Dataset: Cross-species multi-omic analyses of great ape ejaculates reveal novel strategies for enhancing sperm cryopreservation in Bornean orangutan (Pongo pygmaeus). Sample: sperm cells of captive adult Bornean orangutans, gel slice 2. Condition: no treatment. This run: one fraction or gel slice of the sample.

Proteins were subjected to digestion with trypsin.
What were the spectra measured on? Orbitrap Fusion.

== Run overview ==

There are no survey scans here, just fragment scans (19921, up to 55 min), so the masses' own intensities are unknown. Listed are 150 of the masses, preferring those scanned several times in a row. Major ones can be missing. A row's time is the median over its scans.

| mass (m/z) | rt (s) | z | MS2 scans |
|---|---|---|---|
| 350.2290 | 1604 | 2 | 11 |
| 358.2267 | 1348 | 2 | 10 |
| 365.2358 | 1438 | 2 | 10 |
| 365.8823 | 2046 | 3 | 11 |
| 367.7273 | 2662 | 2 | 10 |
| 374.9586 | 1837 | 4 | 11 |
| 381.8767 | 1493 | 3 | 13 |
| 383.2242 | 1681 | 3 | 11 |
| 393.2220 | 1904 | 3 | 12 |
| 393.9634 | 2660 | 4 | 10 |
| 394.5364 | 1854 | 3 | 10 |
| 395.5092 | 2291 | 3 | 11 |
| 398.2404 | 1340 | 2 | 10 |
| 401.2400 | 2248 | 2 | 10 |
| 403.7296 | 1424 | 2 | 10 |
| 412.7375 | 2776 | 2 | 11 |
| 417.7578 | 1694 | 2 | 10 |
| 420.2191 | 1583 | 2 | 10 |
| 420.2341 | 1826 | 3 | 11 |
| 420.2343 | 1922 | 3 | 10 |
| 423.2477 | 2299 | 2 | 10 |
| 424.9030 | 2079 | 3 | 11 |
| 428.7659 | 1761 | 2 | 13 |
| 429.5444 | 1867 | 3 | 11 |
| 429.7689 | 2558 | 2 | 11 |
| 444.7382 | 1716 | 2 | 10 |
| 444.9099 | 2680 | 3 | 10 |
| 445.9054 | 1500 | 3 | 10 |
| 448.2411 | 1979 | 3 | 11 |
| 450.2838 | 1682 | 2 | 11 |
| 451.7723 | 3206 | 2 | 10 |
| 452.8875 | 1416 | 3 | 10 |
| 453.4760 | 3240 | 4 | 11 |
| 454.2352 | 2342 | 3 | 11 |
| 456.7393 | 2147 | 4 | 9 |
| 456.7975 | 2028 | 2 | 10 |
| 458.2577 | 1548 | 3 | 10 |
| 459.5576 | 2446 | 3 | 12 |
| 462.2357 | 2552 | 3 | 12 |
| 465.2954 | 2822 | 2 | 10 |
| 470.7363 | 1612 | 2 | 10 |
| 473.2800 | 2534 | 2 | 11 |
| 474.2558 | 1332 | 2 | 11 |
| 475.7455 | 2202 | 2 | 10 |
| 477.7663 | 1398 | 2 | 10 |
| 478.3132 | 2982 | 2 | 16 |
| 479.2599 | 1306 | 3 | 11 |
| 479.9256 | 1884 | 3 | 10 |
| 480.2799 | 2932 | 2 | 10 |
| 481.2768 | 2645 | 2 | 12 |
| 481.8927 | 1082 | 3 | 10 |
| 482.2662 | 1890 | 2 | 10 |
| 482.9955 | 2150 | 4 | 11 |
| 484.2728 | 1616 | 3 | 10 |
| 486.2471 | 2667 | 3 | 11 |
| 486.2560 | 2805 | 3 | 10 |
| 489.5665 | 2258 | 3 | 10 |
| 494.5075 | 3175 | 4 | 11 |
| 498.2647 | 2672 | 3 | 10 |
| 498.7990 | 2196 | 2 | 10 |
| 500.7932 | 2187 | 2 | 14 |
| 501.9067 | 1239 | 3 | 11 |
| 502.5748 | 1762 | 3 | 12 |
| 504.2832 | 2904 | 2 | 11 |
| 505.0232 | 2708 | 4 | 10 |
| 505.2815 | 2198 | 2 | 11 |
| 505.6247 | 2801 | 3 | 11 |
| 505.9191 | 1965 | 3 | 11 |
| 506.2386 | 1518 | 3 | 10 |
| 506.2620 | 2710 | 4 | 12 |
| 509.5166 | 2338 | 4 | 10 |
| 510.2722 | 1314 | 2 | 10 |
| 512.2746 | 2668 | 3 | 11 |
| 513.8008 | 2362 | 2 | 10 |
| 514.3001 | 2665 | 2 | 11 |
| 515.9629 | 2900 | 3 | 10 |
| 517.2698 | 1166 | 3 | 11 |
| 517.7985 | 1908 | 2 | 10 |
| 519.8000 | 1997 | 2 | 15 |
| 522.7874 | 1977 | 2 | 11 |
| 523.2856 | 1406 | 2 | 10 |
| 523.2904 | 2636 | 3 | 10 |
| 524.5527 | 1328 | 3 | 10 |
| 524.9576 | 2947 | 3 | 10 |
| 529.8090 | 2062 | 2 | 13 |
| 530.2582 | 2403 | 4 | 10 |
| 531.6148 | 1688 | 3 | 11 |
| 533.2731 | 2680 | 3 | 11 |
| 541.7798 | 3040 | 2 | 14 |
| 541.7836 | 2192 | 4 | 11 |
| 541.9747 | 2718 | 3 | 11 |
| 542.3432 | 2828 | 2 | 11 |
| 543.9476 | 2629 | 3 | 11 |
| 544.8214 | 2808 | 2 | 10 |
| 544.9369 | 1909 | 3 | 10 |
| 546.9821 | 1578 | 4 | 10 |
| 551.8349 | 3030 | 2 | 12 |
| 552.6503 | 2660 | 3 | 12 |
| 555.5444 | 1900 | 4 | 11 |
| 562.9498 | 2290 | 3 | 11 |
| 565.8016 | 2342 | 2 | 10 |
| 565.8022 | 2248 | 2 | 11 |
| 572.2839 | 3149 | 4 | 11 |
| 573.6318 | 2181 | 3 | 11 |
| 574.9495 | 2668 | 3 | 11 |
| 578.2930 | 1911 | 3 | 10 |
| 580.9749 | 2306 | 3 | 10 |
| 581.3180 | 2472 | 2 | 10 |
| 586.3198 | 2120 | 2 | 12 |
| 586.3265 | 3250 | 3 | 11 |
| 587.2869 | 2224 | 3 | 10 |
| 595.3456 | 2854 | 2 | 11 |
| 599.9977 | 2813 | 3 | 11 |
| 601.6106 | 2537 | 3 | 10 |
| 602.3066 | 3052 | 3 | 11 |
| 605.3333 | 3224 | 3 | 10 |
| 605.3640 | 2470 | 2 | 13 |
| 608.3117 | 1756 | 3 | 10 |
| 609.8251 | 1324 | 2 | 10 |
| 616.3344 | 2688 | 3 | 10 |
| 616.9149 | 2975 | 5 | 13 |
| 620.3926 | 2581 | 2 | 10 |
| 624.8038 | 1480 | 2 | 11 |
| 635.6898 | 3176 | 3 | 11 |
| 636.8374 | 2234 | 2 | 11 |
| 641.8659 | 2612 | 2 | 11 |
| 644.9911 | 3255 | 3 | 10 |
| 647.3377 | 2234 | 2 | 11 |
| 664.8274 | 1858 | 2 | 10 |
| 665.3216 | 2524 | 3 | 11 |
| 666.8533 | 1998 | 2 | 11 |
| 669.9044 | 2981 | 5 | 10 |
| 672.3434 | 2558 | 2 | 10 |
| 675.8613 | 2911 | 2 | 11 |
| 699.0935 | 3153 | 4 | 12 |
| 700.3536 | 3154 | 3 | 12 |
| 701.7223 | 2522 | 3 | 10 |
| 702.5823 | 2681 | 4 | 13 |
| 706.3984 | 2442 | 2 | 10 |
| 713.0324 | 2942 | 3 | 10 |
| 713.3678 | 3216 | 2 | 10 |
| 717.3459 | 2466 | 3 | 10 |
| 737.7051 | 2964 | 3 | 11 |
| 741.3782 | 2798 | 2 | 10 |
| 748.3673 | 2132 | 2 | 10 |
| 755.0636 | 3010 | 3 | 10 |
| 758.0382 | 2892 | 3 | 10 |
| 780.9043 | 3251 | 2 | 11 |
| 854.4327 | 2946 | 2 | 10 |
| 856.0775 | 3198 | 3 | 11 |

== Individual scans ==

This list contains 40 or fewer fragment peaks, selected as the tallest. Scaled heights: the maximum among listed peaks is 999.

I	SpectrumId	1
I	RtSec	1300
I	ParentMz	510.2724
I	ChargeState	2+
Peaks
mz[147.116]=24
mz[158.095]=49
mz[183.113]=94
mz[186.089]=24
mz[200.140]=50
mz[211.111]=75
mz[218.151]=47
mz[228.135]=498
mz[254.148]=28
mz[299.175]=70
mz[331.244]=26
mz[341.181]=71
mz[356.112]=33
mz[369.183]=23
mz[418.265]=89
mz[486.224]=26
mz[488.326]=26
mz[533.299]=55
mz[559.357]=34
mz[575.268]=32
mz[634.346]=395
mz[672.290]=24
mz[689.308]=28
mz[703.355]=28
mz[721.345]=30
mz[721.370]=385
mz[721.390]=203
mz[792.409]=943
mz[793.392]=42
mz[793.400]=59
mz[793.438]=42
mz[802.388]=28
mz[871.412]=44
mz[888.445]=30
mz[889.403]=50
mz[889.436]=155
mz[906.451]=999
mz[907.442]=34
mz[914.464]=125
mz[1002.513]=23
Peak identities: 218.151 = y2 +AK; 418.265 = y4 +SL; 533.299 = y5 +D; 634.346 = y6 +T; 721.370 = y7 +S; 792.409 = y8 +A; 906.451 = y9 +N; 228.135 = b2 +IN; 299.175 = b3 +A; 689.308 = b7; 802.388 = b8 +L; 703.355 = y7-H2O; 888.445 = y9-H2O; 889.436 = y9-NH3; 211.111 = b2-NH3; 369.183 = b4-NH3; 672.290 = b7-NH3; 200.140 = a2; 186.089 = internal NA
Proposed peptide: INASTDSLAK
How sure: firm, 99%
Competing matches: none found
Protein: AKAP4 isoform 1 (CK820_G0047716, A0A2J8JH75, Pan troglodytes)

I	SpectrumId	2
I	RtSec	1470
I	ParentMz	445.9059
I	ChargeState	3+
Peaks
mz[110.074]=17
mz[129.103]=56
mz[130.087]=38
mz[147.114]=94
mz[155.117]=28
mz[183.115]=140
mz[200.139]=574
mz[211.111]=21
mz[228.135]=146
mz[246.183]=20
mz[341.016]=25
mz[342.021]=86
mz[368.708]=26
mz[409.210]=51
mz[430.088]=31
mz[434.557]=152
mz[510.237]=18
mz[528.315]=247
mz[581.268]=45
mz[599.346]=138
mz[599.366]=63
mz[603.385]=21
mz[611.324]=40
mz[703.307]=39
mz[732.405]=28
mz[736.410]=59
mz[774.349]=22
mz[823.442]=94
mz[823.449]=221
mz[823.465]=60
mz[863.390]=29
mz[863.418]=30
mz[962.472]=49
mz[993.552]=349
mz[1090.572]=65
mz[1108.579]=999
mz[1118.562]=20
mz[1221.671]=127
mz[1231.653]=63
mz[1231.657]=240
Peak identities: 147.114 = y1 +K; 246.183 = y2 +V; 528.315 = y5 +PNA; 599.346 = y6 +A; 736.410 = y7 +H; 368.708 = y7 2+; 823.442 = y8 +S; 993.552 = y10 +GI; 1108.579 = y11 +D; 1221.671 = y12 +L; 611.324 = y12 2+; 228.135 = b2 +NL; 129.103 = y1-H2O; 130.087 = y1-NH3; 1090.572 = y11-H2O; 211.111 = b2-NH3; 200.139 = a2; 110.074 = imm H
Proposed peptide: NLDGISHAPNAVK
How sure: firm, 99%
Competing matches: none found
Protein: folate gamma-glutamyl hydrolase (GGH, H2QW82, Pan troglodytes)

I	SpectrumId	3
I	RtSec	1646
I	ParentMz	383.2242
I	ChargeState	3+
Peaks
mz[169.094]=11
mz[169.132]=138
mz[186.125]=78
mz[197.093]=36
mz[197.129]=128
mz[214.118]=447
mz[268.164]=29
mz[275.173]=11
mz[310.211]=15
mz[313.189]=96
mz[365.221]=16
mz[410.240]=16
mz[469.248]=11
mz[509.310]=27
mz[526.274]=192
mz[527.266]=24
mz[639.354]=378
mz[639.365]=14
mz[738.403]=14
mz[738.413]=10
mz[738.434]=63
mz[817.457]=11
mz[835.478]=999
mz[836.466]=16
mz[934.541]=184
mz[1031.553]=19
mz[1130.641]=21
Peak identities: 275.173 = y3 +AGK; 469.248 = y5 +GH; 526.274 = y6 +G; 639.354 = y7 +I; 738.434 = y8 +V; 835.478 = y9 +P; 934.541 = y10 +V; 214.118 = b2 +VN; 313.189 = b3 +V; 410.240 = b4 +P; 509.310 = b5 +V; 1031.553 = y11-NH3; 197.093 = b2-NH3; 186.125 = a2; 169.132 = internal VP-CO; 197.129 = internal VP; 310.211 = internal PVI
Proposed peptide: VNVPVIGGHAGK
How sure: firm, 99%
Competing matches: none found
Protein: Malate dehydrogenase (MDH2, H2QUS9, Pan troglodytes)

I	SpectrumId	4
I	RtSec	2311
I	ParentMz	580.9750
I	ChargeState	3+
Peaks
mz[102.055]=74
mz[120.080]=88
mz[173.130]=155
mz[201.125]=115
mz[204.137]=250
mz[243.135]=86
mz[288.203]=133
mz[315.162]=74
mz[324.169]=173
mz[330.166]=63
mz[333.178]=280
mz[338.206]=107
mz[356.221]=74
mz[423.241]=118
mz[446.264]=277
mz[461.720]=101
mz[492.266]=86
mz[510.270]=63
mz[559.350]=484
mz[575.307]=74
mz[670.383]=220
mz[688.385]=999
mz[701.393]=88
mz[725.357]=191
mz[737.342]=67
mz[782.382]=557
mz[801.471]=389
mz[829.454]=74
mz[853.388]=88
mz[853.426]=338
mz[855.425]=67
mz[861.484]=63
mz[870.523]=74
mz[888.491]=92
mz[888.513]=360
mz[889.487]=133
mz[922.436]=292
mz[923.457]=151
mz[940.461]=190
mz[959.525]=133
Peak identities: 204.137 = y2 +GK; 333.178 = y3 +E; 446.264 = y4 +L; 559.350 = y5 +L; 688.385 = y6 +E; 801.471 = y7 +L; 888.513 = y8 +S; 959.525 = y9 +A; 324.169 = b3 +VSH; 423.241 = b4 +V; 510.270 = b5 +S; 725.357 = b8 +TGG; 782.382 = b9 +G; 853.426 = b10 +A; 940.461 = b11 +S; 315.162 = y3-H2O; 670.383 = y6-H2O; 492.266 = b5-H2O; 922.436 = b11-H2O; 461.720 = b11-H2O 2+; 575.307 = precursor-NH3 3+; 173.130 = internal SL-CO; 201.125 = internal SL; 243.135 = internal LE; 330.166 = internal SLE; 356.221 = internal LEL; 102.055 = imm E
Proposed peptide: VSHVSTGGGASLELLEGK
How sure: firm, 99%
Competing matches: none found
Protein: Phosphoglycerate kinase (CK820_G0007374, A0A2J8P0U4, Pan troglodytes)

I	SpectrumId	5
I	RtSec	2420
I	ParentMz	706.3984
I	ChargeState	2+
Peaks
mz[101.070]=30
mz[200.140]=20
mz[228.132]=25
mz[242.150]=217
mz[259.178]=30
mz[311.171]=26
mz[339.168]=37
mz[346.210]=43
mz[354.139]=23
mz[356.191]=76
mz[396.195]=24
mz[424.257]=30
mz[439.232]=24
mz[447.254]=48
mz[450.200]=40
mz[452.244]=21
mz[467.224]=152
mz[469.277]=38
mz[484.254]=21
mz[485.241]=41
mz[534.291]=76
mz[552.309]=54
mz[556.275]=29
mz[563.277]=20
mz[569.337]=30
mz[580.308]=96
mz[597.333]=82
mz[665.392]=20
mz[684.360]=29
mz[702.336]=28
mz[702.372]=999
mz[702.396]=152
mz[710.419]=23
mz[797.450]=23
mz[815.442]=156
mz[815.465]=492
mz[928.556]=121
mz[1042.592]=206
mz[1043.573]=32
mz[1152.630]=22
Peak identities: 346.210 = y4; 447.254 = y5 +T; 534.291 = y6 +S; 702.372 = y8 +PA; 815.465 = y9 +I; 928.556 = y10 +I; 1042.592 = y11 +N; 242.150 = b3 +GAL; 484.254 = b5 +QN; 597.333 = b6 +I; 710.419 = b7 +I; 200.140 = y2-H2O; 684.360 = y8-H2O; 797.450 = y9-H2O; 1152.630 = y12-H2O; 467.224 = b5-NH3; 580.308 = b6-NH3; 101.070 = a2; 356.191 = internal LQN; 469.277 = internal LQNI
Proposed peptide: GALQNIIPASTGAAK
How sure: firm, 99%
Competing matches: none found
Protein: Glyceraldehyde-3-phosphate dehydrogenase (GAPDH, A0A6D2X996, Pan troglodytes)

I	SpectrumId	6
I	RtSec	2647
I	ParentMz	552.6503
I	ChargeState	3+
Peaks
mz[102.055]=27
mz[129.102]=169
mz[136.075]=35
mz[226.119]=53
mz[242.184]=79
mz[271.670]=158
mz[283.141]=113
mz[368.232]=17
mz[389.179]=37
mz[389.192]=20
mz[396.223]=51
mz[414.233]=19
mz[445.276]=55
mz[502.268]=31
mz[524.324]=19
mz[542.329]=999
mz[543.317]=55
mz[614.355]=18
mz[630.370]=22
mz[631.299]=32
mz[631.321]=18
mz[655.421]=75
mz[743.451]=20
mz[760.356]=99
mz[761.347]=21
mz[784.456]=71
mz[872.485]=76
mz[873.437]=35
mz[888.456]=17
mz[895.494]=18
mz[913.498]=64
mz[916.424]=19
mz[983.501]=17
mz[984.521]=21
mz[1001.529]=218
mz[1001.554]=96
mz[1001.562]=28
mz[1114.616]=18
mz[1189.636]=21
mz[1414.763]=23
Peak identities: 445.276 = y4; 542.329 = y5 +P; 271.670 = y5 2+; 655.421 = y6 +L; 784.456 = y7 +E; 913.498 = y8 +E; 1189.636 = y10 +YL; 1414.763 = y12 +PQ; 242.184 = b2 +LK; 630.370 = b5 +PQY; 743.451 = b6 +L; 872.485 = b7 +E; 1001.529 = b8 +E; 1114.616 = b9 +L; 129.102 = y1-H2O; 895.494 = y8-H2O; 983.501 = b8-H2O; 984.521 = b8-NH3; 226.119 = internal PQ; 283.141 = internal PGQ; 389.179 = internal PQY; 396.223 = internal LPGQ; 502.268 = internal PQYL; 760.356 = internal PQYLEE; 102.055 = imm E; 136.075 = imm Y
Proposed peptide: LKPQYLEELPGQLK
How sure: firm, 99%
Competing matches: none found
Protein: Glutathione S-transferase (CK820_G0043735, A0A6D2X6L8, Pan troglodytes)

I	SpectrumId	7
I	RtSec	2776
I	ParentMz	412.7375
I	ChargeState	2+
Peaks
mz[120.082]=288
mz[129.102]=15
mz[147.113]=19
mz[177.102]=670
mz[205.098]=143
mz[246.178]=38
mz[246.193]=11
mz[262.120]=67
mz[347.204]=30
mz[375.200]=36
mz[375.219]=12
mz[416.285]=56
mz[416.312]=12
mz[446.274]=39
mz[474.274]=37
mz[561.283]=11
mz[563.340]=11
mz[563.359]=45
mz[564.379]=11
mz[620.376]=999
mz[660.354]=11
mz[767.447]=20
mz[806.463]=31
Peak identities: 147.113 = y1 +K; 246.178 = y2 +V; 416.285 = y4 +GL; 563.359 = y5 +F; 620.376 = y6 +G; 767.447 = y7 +F; 205.098 = b2 +GF; 262.120 = b3 +G; 129.102 = y1-H2O; 561.283 = b6-H2O; 660.354 = b7-H2O; 177.102 = a2; 120.082 = imm F
Proposed peptide: GFGFGLVK
How sure: firm, 99%
Competing matches: none found
Protein: Non-selective voltage-gated ion channel VDAC2 (CK820_G0007811, A0A2J8NU54, Pan troglodytes)

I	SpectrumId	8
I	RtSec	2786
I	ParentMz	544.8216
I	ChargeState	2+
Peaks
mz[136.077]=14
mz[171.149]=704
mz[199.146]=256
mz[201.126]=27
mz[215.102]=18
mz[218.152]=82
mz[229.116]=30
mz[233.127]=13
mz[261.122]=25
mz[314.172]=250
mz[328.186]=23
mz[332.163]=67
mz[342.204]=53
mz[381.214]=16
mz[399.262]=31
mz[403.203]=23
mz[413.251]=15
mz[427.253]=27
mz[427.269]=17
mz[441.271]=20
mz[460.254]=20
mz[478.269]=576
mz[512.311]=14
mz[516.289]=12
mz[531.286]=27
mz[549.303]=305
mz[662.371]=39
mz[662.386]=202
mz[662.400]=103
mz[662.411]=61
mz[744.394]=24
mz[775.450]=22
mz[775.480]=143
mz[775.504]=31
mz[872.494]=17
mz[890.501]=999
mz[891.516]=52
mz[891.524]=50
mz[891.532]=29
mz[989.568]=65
Peak identities: 218.152 = y2 +AK; 381.214 = y3 +Y; 478.269 = y4 +P; 549.303 = y5 +A; 662.386 = y6 +L; 775.480 = y7 +L; 890.501 = y8 +D; 989.568 = y9 +V; 199.146 = b2 +VV; 314.172 = b3 +D; 427.253 = b4 +L; 201.126 = y2-NH3; 460.254 = y4-H2O; 872.494 = y8-H2O; 171.149 = a2; 399.262 = a4; 215.102 = internal VD; 233.127 = internal PY-CO; 261.122 = internal PY; 328.186 = internal VDL; 332.163 = internal APY; 342.204 = internal DLL; 441.271 = internal VDLL; 136.077 = imm Y
Proposed peptide: VVDLLAPYAK
How sure: firm, 99%
Competing matches: none found
Protein: ATP synthase subunit beta (ATP5F1B, A0A6D2WNQ5, Pan troglodytes)

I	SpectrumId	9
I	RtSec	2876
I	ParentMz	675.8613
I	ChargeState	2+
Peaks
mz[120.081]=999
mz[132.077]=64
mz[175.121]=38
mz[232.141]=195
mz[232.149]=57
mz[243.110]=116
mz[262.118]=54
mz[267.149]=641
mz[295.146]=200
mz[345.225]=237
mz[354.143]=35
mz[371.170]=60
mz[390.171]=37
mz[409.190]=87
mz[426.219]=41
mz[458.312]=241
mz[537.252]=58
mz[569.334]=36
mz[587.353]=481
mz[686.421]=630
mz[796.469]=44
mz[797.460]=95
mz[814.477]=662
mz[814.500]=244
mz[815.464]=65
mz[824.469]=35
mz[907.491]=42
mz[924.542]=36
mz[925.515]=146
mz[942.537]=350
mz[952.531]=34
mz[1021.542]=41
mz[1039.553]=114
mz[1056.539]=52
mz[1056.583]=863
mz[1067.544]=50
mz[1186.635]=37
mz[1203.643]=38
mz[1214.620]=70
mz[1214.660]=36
Peak identities: 175.121 = y1 +R; 232.141 = y2 +G; 345.225 = y3 +L; 458.312 = y4 +I; 587.353 = y5 +E; 686.421 = y6 +V; 814.477 = y7 +Q; 942.537 = y8 +Q; 1056.583 = y9 +N; 1203.643 = y10 +F; 295.146 = b2 +FF; 409.190 = b3 +N; 537.252 = b4 +Q; 569.334 = y5-H2O; 796.469 = y7-H2O; 797.460 = y7-NH3; 924.542 = y8-H2O; 925.515 = y8-NH3; 1039.553 = y9-NH3; 1186.635 = y10-NH3; 267.149 = a2; 243.110 = internal NQ; 262.118 = internal FN; 371.170 = internal NQQ; 120.081 = imm F
Proposed peptide: FFNQQVEILGR
How sure: firm, 99%
Competing matches: none found
Protein: ZPBP isoform 2 (ZPBP, A0A6D2W9B5, Pan troglodytes)

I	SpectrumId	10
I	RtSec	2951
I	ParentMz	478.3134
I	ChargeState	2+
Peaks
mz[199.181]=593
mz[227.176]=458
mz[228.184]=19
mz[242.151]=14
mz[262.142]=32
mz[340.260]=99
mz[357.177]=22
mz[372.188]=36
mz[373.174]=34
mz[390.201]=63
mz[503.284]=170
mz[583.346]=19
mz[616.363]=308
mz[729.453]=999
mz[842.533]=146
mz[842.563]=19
Peak identities: 262.142 = y2 +DK; 390.201 = y3 +Q; 503.284 = y4 +L; 616.363 = y5 +L; 729.453 = y6 +L; 842.533 = y7 +L; 227.176 = b2 +LL; 340.260 = b3 +L; 372.188 = y3-H2O; 373.174 = y3-NH3; 199.181 = a2; 242.151 = internal LQ; 357.177 = internal LQD
Proposed peptide: LLLLLQDK
How sure: firm, 99%
Competing matches: none found
Protein: Outer dense fiber protein 2 (ODF2, A0A6D2W3W4, Pan troglodytes)

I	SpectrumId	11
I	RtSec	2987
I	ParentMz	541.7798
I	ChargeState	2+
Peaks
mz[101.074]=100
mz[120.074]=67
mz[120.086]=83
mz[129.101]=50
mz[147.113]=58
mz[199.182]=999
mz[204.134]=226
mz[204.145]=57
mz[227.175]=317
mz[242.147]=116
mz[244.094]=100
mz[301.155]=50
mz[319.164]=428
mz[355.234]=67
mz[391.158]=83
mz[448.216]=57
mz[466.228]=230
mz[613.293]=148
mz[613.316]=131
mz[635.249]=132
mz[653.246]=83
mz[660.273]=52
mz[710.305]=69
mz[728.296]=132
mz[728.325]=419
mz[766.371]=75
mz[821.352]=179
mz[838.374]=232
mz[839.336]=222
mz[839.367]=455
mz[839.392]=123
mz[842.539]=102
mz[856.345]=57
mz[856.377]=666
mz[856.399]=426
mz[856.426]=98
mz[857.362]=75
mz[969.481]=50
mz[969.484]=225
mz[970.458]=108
Peak identities: 147.113 = y1 +K; 204.134 = y2 +G; 319.164 = y3 +N[Deamidated]; 466.228 = y4 +F; 613.293 = y5 +F; 728.325 = y6 +D; 856.377 = y7 +Q; 969.481 = y8 +L; 227.175 = b2 +LL; 355.234 = b3 +Q; 129.101 = y1-H2O; 448.216 = y4-H2O; 710.305 = y6-H2O; 838.374 = y7-H2O; 839.367 = y7-NH3; 199.182 = a2; 244.094 = internal QD; 391.158 = internal QDF
Proposed peptide: LLQDFFN[Deamidated]GK
How sure: firm, 98%
Competing matches: none found
Protein: Heat shock-related 70 kDa protein 2 (HSPA2, A0A2I3STG6, Pan troglodytes)

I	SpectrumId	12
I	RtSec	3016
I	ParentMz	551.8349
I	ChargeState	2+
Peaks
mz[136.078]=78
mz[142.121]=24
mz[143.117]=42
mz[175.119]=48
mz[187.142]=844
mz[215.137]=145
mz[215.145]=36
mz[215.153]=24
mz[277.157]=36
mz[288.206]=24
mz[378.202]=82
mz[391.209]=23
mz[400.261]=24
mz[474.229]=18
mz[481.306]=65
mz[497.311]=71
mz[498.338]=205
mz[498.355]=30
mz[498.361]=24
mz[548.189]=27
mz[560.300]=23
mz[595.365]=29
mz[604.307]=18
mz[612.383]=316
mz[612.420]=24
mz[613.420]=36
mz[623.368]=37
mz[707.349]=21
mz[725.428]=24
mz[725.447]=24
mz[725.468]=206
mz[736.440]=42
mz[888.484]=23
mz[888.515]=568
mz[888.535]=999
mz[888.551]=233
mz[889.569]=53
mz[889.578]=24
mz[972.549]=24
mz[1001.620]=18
Peak identities: 175.119 = y1 +R; 288.206 = y2 +L; 498.338 = y4 +PL; 612.383 = y5 +N; 725.468 = y6 +L; 888.535 = y7 +Y; 1001.620 = y8 +I; 215.137 = b2 +TI; 378.202 = b3 +Y; 481.306 = y4-NH3; 595.365 = y5-NH3; 187.142 = a2; 277.157 = internal IY; 136.078 = imm Y
Proposed peptide: TIYLNPLLR
How sure: firm, 99%
Competing matches: none found
Protein: Cathepsin F (CK820_G0033865, A0A2J8QBA4, Pan troglodytes)

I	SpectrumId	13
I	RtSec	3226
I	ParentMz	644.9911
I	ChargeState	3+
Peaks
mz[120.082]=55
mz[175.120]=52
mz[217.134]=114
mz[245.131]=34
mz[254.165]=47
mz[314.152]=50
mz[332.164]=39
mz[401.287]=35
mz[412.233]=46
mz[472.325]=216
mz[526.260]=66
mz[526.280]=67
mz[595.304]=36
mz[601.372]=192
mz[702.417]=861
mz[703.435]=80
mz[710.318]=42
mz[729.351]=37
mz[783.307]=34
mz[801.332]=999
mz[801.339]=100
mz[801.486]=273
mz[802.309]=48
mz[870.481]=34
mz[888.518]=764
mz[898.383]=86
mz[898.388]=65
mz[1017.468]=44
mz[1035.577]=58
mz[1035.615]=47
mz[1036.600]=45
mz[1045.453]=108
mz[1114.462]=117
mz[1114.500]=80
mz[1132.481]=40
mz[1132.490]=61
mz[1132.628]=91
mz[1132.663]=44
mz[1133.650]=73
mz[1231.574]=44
Peak identities: 175.120 = y1 +R; 401.287 = y3 +LI; 472.325 = y4 +A; 601.372 = y5 +E; 702.417 = y6 +T; 801.486 = y7 +V; 888.518 = y8 +S; 1035.577 = y9 +F; 1132.628 = y10 +P; 254.165 = b2 +RP; 412.233 = b4 +SA; 526.280 = b5 +N; 801.332 = b7 +C[Carbamidomethyl]D; 898.383 = b8 +P; 1045.453 = b9 +F; 1132.481 = b10 +S; 1231.574 = b11 +V; 1114.462 = b10-H2O; 217.134 = internal PF-CO; 245.131 = internal PF; 314.152 = internal PFS-H2O; 332.164 = internal PFS; 120.082 = imm F
Proposed peptide: RPSANC[Carbamidomethyl]DPFSVTEALIR
How sure: firm, 99%
Competing matches: none found
Protein: Glutamine synthetase (GLUL, H2Q0Q5, Pan troglodytes)

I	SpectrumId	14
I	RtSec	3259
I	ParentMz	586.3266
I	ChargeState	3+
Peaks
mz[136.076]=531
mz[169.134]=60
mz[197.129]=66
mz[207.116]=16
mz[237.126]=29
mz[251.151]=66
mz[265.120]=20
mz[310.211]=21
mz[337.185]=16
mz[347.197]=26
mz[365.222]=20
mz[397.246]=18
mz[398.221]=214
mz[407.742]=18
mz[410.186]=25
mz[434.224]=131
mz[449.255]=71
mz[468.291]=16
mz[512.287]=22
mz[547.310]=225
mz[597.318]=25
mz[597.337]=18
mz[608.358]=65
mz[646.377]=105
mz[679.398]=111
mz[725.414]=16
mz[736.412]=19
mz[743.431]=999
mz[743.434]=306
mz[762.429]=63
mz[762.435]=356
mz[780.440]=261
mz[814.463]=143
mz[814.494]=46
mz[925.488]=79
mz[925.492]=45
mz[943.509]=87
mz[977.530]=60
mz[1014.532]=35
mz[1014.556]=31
Peak identities: 347.197 = y3 +AEK; 434.224 = y4 +S; 547.310 = y5 +I; 646.377 = y6 +V; 743.431 = y7 +P; 814.463 = y8 +A; 407.742 = y8 2+; 977.530 = y9 +Y; 251.151 = b2 +IH; 398.221 = b3 +F; 608.358 = b5 +PL; 679.398 = b6 +A; 780.440 = b7 +T; 943.509 = b8 +Y; 1014.532 = b9 +A; 725.414 = y7-H2O; 762.429 = b7-H2O; 925.492 = b8-H2O; 169.134 = internal PV-CO; 197.129 = internal PV; 237.126 = internal TY-CO; 265.120 = internal TY; 310.211 = internal PVI; 397.246 = internal PVIS; 136.076 = imm Y
Proposed peptide: IHFPLATYAPVISAEK
How sure: firm, 99%
Competing matches: none found
Protein: Tubulin alpha chain (LOC129143398, A0A2I3RDC8, Pan troglodytes) (or a close relative)

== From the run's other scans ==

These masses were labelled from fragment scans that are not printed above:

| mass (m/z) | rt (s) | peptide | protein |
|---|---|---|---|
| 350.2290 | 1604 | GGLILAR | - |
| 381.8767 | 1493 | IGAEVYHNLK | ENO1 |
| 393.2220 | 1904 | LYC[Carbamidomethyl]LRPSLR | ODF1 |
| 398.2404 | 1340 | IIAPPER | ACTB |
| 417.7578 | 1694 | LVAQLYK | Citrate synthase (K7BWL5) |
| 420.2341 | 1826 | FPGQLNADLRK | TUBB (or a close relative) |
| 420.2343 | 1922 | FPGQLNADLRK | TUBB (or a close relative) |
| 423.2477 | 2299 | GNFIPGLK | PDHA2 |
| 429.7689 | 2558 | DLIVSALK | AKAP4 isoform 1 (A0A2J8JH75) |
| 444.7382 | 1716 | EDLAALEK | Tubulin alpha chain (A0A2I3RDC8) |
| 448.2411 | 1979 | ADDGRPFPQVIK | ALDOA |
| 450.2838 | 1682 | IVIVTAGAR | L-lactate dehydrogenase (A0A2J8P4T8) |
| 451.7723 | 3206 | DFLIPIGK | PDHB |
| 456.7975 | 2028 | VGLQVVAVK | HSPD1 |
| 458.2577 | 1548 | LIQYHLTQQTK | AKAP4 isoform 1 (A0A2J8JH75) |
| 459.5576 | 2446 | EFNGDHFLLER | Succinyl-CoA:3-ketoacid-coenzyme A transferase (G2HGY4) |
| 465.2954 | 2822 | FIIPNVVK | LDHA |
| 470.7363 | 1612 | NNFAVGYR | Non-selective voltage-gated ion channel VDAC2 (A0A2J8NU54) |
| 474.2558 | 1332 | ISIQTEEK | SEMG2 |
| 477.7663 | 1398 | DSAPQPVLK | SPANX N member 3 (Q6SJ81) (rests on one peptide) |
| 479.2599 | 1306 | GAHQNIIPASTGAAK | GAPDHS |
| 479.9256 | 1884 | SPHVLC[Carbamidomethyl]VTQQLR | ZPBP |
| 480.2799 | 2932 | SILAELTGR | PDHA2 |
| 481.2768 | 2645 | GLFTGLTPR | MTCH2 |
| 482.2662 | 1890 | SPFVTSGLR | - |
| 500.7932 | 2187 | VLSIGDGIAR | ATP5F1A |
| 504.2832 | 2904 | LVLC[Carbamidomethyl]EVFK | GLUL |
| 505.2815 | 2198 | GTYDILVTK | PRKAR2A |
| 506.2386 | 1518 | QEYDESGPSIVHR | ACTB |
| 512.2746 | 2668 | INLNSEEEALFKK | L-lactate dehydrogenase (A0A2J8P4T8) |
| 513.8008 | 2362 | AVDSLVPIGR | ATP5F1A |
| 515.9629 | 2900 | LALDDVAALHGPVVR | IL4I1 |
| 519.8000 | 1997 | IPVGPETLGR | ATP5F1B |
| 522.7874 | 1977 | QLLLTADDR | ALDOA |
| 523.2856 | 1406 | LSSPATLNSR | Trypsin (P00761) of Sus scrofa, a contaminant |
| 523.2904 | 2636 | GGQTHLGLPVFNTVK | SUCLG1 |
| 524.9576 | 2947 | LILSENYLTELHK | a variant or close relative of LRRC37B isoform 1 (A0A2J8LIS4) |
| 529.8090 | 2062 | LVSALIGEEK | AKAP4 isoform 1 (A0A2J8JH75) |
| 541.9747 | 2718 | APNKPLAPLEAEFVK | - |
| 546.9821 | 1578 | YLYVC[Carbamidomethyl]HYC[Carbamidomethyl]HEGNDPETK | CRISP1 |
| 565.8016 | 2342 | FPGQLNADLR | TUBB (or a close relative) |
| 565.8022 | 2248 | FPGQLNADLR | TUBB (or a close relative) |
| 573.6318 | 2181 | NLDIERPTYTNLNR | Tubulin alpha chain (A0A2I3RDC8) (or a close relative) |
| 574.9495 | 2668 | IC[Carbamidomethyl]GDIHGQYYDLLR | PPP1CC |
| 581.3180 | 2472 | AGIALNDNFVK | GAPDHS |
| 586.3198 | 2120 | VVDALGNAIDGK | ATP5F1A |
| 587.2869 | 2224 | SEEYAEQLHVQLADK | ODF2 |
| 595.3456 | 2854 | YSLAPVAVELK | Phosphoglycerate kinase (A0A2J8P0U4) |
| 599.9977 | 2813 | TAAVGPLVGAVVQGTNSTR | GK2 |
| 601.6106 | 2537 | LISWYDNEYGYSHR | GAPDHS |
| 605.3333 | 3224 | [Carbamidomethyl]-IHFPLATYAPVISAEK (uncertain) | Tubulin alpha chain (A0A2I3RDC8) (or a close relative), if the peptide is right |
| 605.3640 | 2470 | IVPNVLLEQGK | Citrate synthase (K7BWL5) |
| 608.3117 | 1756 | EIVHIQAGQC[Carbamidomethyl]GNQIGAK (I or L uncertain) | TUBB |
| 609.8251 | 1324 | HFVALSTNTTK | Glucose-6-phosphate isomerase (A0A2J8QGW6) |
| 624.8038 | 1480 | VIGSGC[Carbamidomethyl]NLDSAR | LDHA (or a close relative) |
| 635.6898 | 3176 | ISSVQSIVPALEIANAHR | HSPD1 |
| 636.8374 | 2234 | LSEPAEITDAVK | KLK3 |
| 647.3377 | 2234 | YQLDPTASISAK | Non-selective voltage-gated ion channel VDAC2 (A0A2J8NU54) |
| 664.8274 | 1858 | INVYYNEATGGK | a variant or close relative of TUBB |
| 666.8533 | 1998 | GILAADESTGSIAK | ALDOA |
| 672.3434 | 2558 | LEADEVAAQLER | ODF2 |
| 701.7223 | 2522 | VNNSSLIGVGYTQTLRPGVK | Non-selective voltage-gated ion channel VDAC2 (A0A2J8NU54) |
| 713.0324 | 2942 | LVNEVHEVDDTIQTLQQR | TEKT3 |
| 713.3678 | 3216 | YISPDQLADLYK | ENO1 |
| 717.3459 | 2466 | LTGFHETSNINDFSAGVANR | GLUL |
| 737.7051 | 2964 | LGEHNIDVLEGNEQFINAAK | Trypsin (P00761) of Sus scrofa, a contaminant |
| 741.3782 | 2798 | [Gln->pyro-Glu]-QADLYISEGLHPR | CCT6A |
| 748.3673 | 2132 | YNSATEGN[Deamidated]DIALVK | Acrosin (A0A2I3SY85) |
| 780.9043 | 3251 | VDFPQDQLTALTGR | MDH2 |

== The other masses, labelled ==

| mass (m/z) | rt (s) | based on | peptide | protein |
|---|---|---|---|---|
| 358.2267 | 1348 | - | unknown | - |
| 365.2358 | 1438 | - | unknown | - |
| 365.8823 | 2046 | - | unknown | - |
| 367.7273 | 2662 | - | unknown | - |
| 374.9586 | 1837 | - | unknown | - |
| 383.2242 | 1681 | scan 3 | VNVPVIGGHAGK | MDH2 |
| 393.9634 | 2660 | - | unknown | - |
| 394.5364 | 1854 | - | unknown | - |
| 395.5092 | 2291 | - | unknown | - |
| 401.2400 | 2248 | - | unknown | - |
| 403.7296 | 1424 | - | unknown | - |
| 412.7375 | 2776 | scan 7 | GFGFGLVK | Non-selective voltage-gated ion channel VDAC2 (A0A2J8NU54) |
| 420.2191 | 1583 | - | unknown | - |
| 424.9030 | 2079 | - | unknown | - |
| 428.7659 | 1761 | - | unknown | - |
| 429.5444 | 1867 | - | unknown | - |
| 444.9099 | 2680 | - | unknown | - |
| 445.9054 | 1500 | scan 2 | NLDGISHAPNAVK | GGH |
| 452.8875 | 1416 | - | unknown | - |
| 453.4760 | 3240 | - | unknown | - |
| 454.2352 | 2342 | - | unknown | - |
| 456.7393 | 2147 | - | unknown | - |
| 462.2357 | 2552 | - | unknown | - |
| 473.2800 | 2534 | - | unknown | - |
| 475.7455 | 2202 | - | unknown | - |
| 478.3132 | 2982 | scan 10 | LLLLLQDK | ODF2 |
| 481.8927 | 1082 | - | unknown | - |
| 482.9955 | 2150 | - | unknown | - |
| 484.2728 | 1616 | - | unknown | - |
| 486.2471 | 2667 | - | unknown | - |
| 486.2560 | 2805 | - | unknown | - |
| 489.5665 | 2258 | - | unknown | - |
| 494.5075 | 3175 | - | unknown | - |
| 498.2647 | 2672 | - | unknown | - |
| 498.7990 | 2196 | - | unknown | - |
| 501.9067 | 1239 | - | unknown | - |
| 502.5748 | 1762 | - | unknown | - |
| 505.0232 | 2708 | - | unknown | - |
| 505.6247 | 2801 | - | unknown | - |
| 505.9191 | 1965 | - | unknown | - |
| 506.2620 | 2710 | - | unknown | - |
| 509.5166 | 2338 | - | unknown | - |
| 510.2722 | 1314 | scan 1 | INASTDSLAK | AKAP4 isoform 1 (A0A2J8JH75) |
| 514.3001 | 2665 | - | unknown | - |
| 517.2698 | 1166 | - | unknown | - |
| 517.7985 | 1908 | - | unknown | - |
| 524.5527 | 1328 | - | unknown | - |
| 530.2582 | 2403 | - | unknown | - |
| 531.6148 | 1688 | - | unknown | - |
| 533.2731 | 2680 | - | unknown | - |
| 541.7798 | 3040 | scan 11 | LLQDFFN[Deamidated]GK | HSPA2 |
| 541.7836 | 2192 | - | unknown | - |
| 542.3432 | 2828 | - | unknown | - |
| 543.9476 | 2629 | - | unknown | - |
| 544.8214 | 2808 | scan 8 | VVDLLAPYAK | ATP5F1B |
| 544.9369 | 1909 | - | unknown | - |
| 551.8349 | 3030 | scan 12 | TIYLNPLLR | Cathepsin F (A0A2J8QBA4) |
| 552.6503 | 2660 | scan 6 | LKPQYLEELPGQLK | Glutathione S-transferase (A0A6D2X6L8) |
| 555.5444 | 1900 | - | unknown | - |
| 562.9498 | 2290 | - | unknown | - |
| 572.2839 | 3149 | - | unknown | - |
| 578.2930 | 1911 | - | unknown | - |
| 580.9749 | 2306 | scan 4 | VSHVSTGGGASLELLEGK | Phosphoglycerate kinase (A0A2J8P0U4) |
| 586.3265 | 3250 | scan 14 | IHFPLATYAPVISAEK | Tubulin alpha chain (A0A2I3RDC8) (or a close relative) |
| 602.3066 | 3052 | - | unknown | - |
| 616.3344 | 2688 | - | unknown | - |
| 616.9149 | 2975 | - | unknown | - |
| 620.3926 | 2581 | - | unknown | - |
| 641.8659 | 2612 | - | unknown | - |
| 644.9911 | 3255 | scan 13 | RPSANC[Carbamidomethyl]DPFSVTEALIR | GLUL |
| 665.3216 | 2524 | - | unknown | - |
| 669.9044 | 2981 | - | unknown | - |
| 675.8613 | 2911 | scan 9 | FFNQQVEILGR | ZPBP |
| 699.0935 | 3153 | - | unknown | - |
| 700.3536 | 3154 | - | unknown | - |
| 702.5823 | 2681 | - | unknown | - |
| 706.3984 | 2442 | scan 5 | GALQNIIPASTGAAK | GAPDH |
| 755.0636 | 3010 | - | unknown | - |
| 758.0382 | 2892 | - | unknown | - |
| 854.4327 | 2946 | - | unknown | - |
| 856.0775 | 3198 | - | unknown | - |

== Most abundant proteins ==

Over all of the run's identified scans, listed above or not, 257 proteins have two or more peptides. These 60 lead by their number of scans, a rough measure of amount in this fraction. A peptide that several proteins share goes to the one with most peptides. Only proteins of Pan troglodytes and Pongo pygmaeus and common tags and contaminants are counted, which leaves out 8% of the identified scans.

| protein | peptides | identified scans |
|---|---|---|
| Tubulin beta chain (TUBB, Q7JJU6, Pan troglodytes) | 25 | 239 |
| Glyceraldehyde-3-phosphate dehydrogenase (GAPDHS, H2QG30, Pan troglodytes) | 18 | 187 |
| Tubulin alpha chain (LOC129143398, A0A2I3RDC8, Pan troglodytes) | 17 | 186 |
| Semenogelin-2 (SEMG2, P0C7A5, Pongo pygmaeus) | 28 | 168 |
| Fructose-bisphosphate aldolase A (ALDOA, A5A6I5, Pan troglodytes) | 22 | 135 |
| AKAP4 isoform 1 (CK820_G0047716, A0A2J8JH75, Pan troglodytes) | 24 | 127 |
| ATP synthase F(1) complex subunit alpha, mitochondrial (ATP5F1A, A5A6H5, Pan troglodytes) | 16 | 116 |
| Phosphoglycerate kinase (CK820_G0007374, A0A2J8P0U4, Pan troglodytes) | 14 | 100 |
| Actin, cytoplasmic 1 (ACTB, Q5R1X3, Pan troglodytes) | 11 | 91 |
| Outer dense fiber protein 2 (ODF2, A0A6D2W3W4, Pan troglodytes) | 15 | 90 |
| Heat shock-related 70 kDa protein 2 (HSPA2, A0A2I3STG6, Pan troglodytes) | 17 | 89 |
| ATP synthase subunit beta (ATP5F1B, A0A6D2WNQ5, Pan troglodytes) | 12 | 84 |
| L-lactate dehydrogenase A chain (LDHA, Q5R1W9, Pan troglodytes) | 11 | 83 |
| Malate dehydrogenase (MDH2, H2QUS9, Pan troglodytes) | 14 | 81 |
| Non-selective voltage-gated ion channel VDAC2 (CK820_G0007811, A0A2J8NU54, Pan troglodytes) | 11 | 80 |
| L-lactate dehydrogenase (CK820_G0005636, A0A2J8P4T8, Pan troglodytes) | 10 | 79 |
| phosphopyruvate hydratase (ENO1, G2HFA5, Pan troglodytes) | 13 | 75 |
| 60 kDa heat shock protein, mitochondrial (HSPD1, K7D0W0, Pan troglodytes) | 14 | 72 |
| Mitochondrial carrier homolog 2 (MTCH2, K7CMR9, Pan troglodytes) | 13 | 72 |
| T-complex protein 1 subunit alpha (TCP1, G2HIL6, Pan troglodytes) | 18 | 69 |
| Glutamine synthetase (GLUL, H2Q0Q5, Pan troglodytes) | 10 | 68 |
| ZPBP isoform 2 (ZPBP, A0A6D2W9B5, Pan troglodytes) | 10 | 64 |
| Outer dense fiber protein 1 (ODF1, G2HE25, Pan troglodytes) | 8 | 63 |
| Protein-glutamine gamma-glutamyltransferase 4 (TGM4, Q3I1X4, Pongo pygmaeus) | 14 | 59 |
| Keratin, type II cytoskeletal 1 (KRT1, A5A6M6, Pan troglodytes) | 13 | 57 |
| Trifunctional enzyme subunit beta, mitochondrial (HADHB, Q5R1W7, Pan troglodytes) | 10 | 57 |
| Tektin (G2HGW3, Pan troglodytes) | 14 | 56 |
| T-complex protein 1 subunit delta (CK820_G0015172, K7B850, Pan troglodytes) | 12 | 56 |
| Pyruvate kinase (PKM, A0A2I3TKQ7, Pan troglodytes) | 14 | 55 |
| F-actin-capping protein subunit beta (CAPZB, A0A2I3S4X4, Pan troglodytes) | 12 | 55 |
| glycerol kinase (GK, A0A2I3SSJ2, Pan troglodytes) | 16 | 54 |
| Chaperonin containing TCP1, subunit 6A (Zeta 1) (CCT6A, K7CNH6, Pan troglodytes) | 14 | 54 |
| Medium-chain specific acyl-CoA dehydrogenase, mitochondrial (ACADM, A5A6I0, Pan troglodytes) | 10 | 54 |
| folate gamma-glutamyl hydrolase (GGH, H2QW82, Pan troglodytes) | 7 | 54 |
| Citrate synthase (CS, K7BWL5, Pan troglodytes) | 9 | 53 |
| Trypsin (P00761, Sus scrofa), a common contaminant | 6 | 52 |
| Succinate--CoA ligase [ADP-forming] subunit beta, mitochondrial (SUCLA2, H2Q7J7, Pan troglodytes) | 11 | 51 |
| L-lactate dehydrogenase (LDHAL6B, H2Q9I9, Pan troglodytes) | 12 | 49 |
| T-complex protein 1 subunit eta (CCT7, H2QI45, Pan troglodytes) | 10 | 47 |
| T-complex protein 1 subunit theta (CCT8, K6ZZK7, Pan troglodytes) | 13 | 46 |
| 3-hydroxyisobutyryl-CoA hydrolase (HIBCH, H2QJ54, Pan troglodytes) | 11 | 45 |
| Triosephosphate isomerase (TPI1, P60175, Pan troglodytes) | 9 | 45 |
| Calicin (CCIN, H2R6P2, Pan troglodytes) | 11 | 44 |
| Serine/threonine-protein phosphatase (PPP1CC, A0A2I3SL72, Pan troglodytes) | 8 | 44 |
| Cytosol aminopeptidase (LAP3, A0A6D2XVP4, Pan troglodytes) | 11 | 43 |
| Succinyl-CoA:3-ketoacid-coenzyme A transferase (G2HGY4, Pan troglodytes) | 8 | 43 |
| Immunity related GTPase cinema (IRGC, H2QGI1, Pan troglodytes) | 10 | 41 |
| glycerol kinase (GK2, H2RF88, Pan troglodytes) | 8 | 39 |
| Keratin, type I cytoskeletal 10 (KRT10, P13645, Homo sapiens), a common contaminant | 14 | 38 |
| Dihydrolipoyl dehydrogenase (DLD, K7DCW7, Pan troglodytes) | 12 | 38 |
| Glucose-6-phosphate isomerase (CK820_G0030137, A0A2J8QGW6, Pan troglodytes) | 10 | 38 |
| UTP--glucose-1-phosphate uridylyltransferase (UGP2, A0A2I3T2S4, Pan troglodytes) | 7 | 38 |
| ADP/ATP translocase (SLC25A31, G2HGB9, Pan troglodytes) | 10 | 37 |
| Four and a half LIM domains protein 1 (CK820_G0045683, A0A6D2Y711, Pan troglodytes) | 8 | 37 |
| Heat shock protein HSP 90-alpha (HSP90AA1, A5A6K9, Pan troglodytes) | 14 | 36 |
| 4-trimethylaminobutyraldehyde dehydrogenase (ALDH9A1, A0A8I3B365, Pan troglodytes) | 9 | 36 |
| Glutathione S-transferase (CK820_G0043735, A0A6D2X6L8, Pan troglodytes) | 7 | 36 |
| Pyruvate dehydrogenase E1 component subunit beta (PDHB, G2HF91, Pan troglodytes) | 6 | 36 |
| Kallikrein-related peptidase 3 (KLK3, M1KC43, Pongo pygmaeus) | 9 | 35 |
| cAMP-dependent protein kinase type II-alpha regulatory subunit (PRKAR2A, A0A6D2XKI5, Pan troglodytes) | 9 | 35 |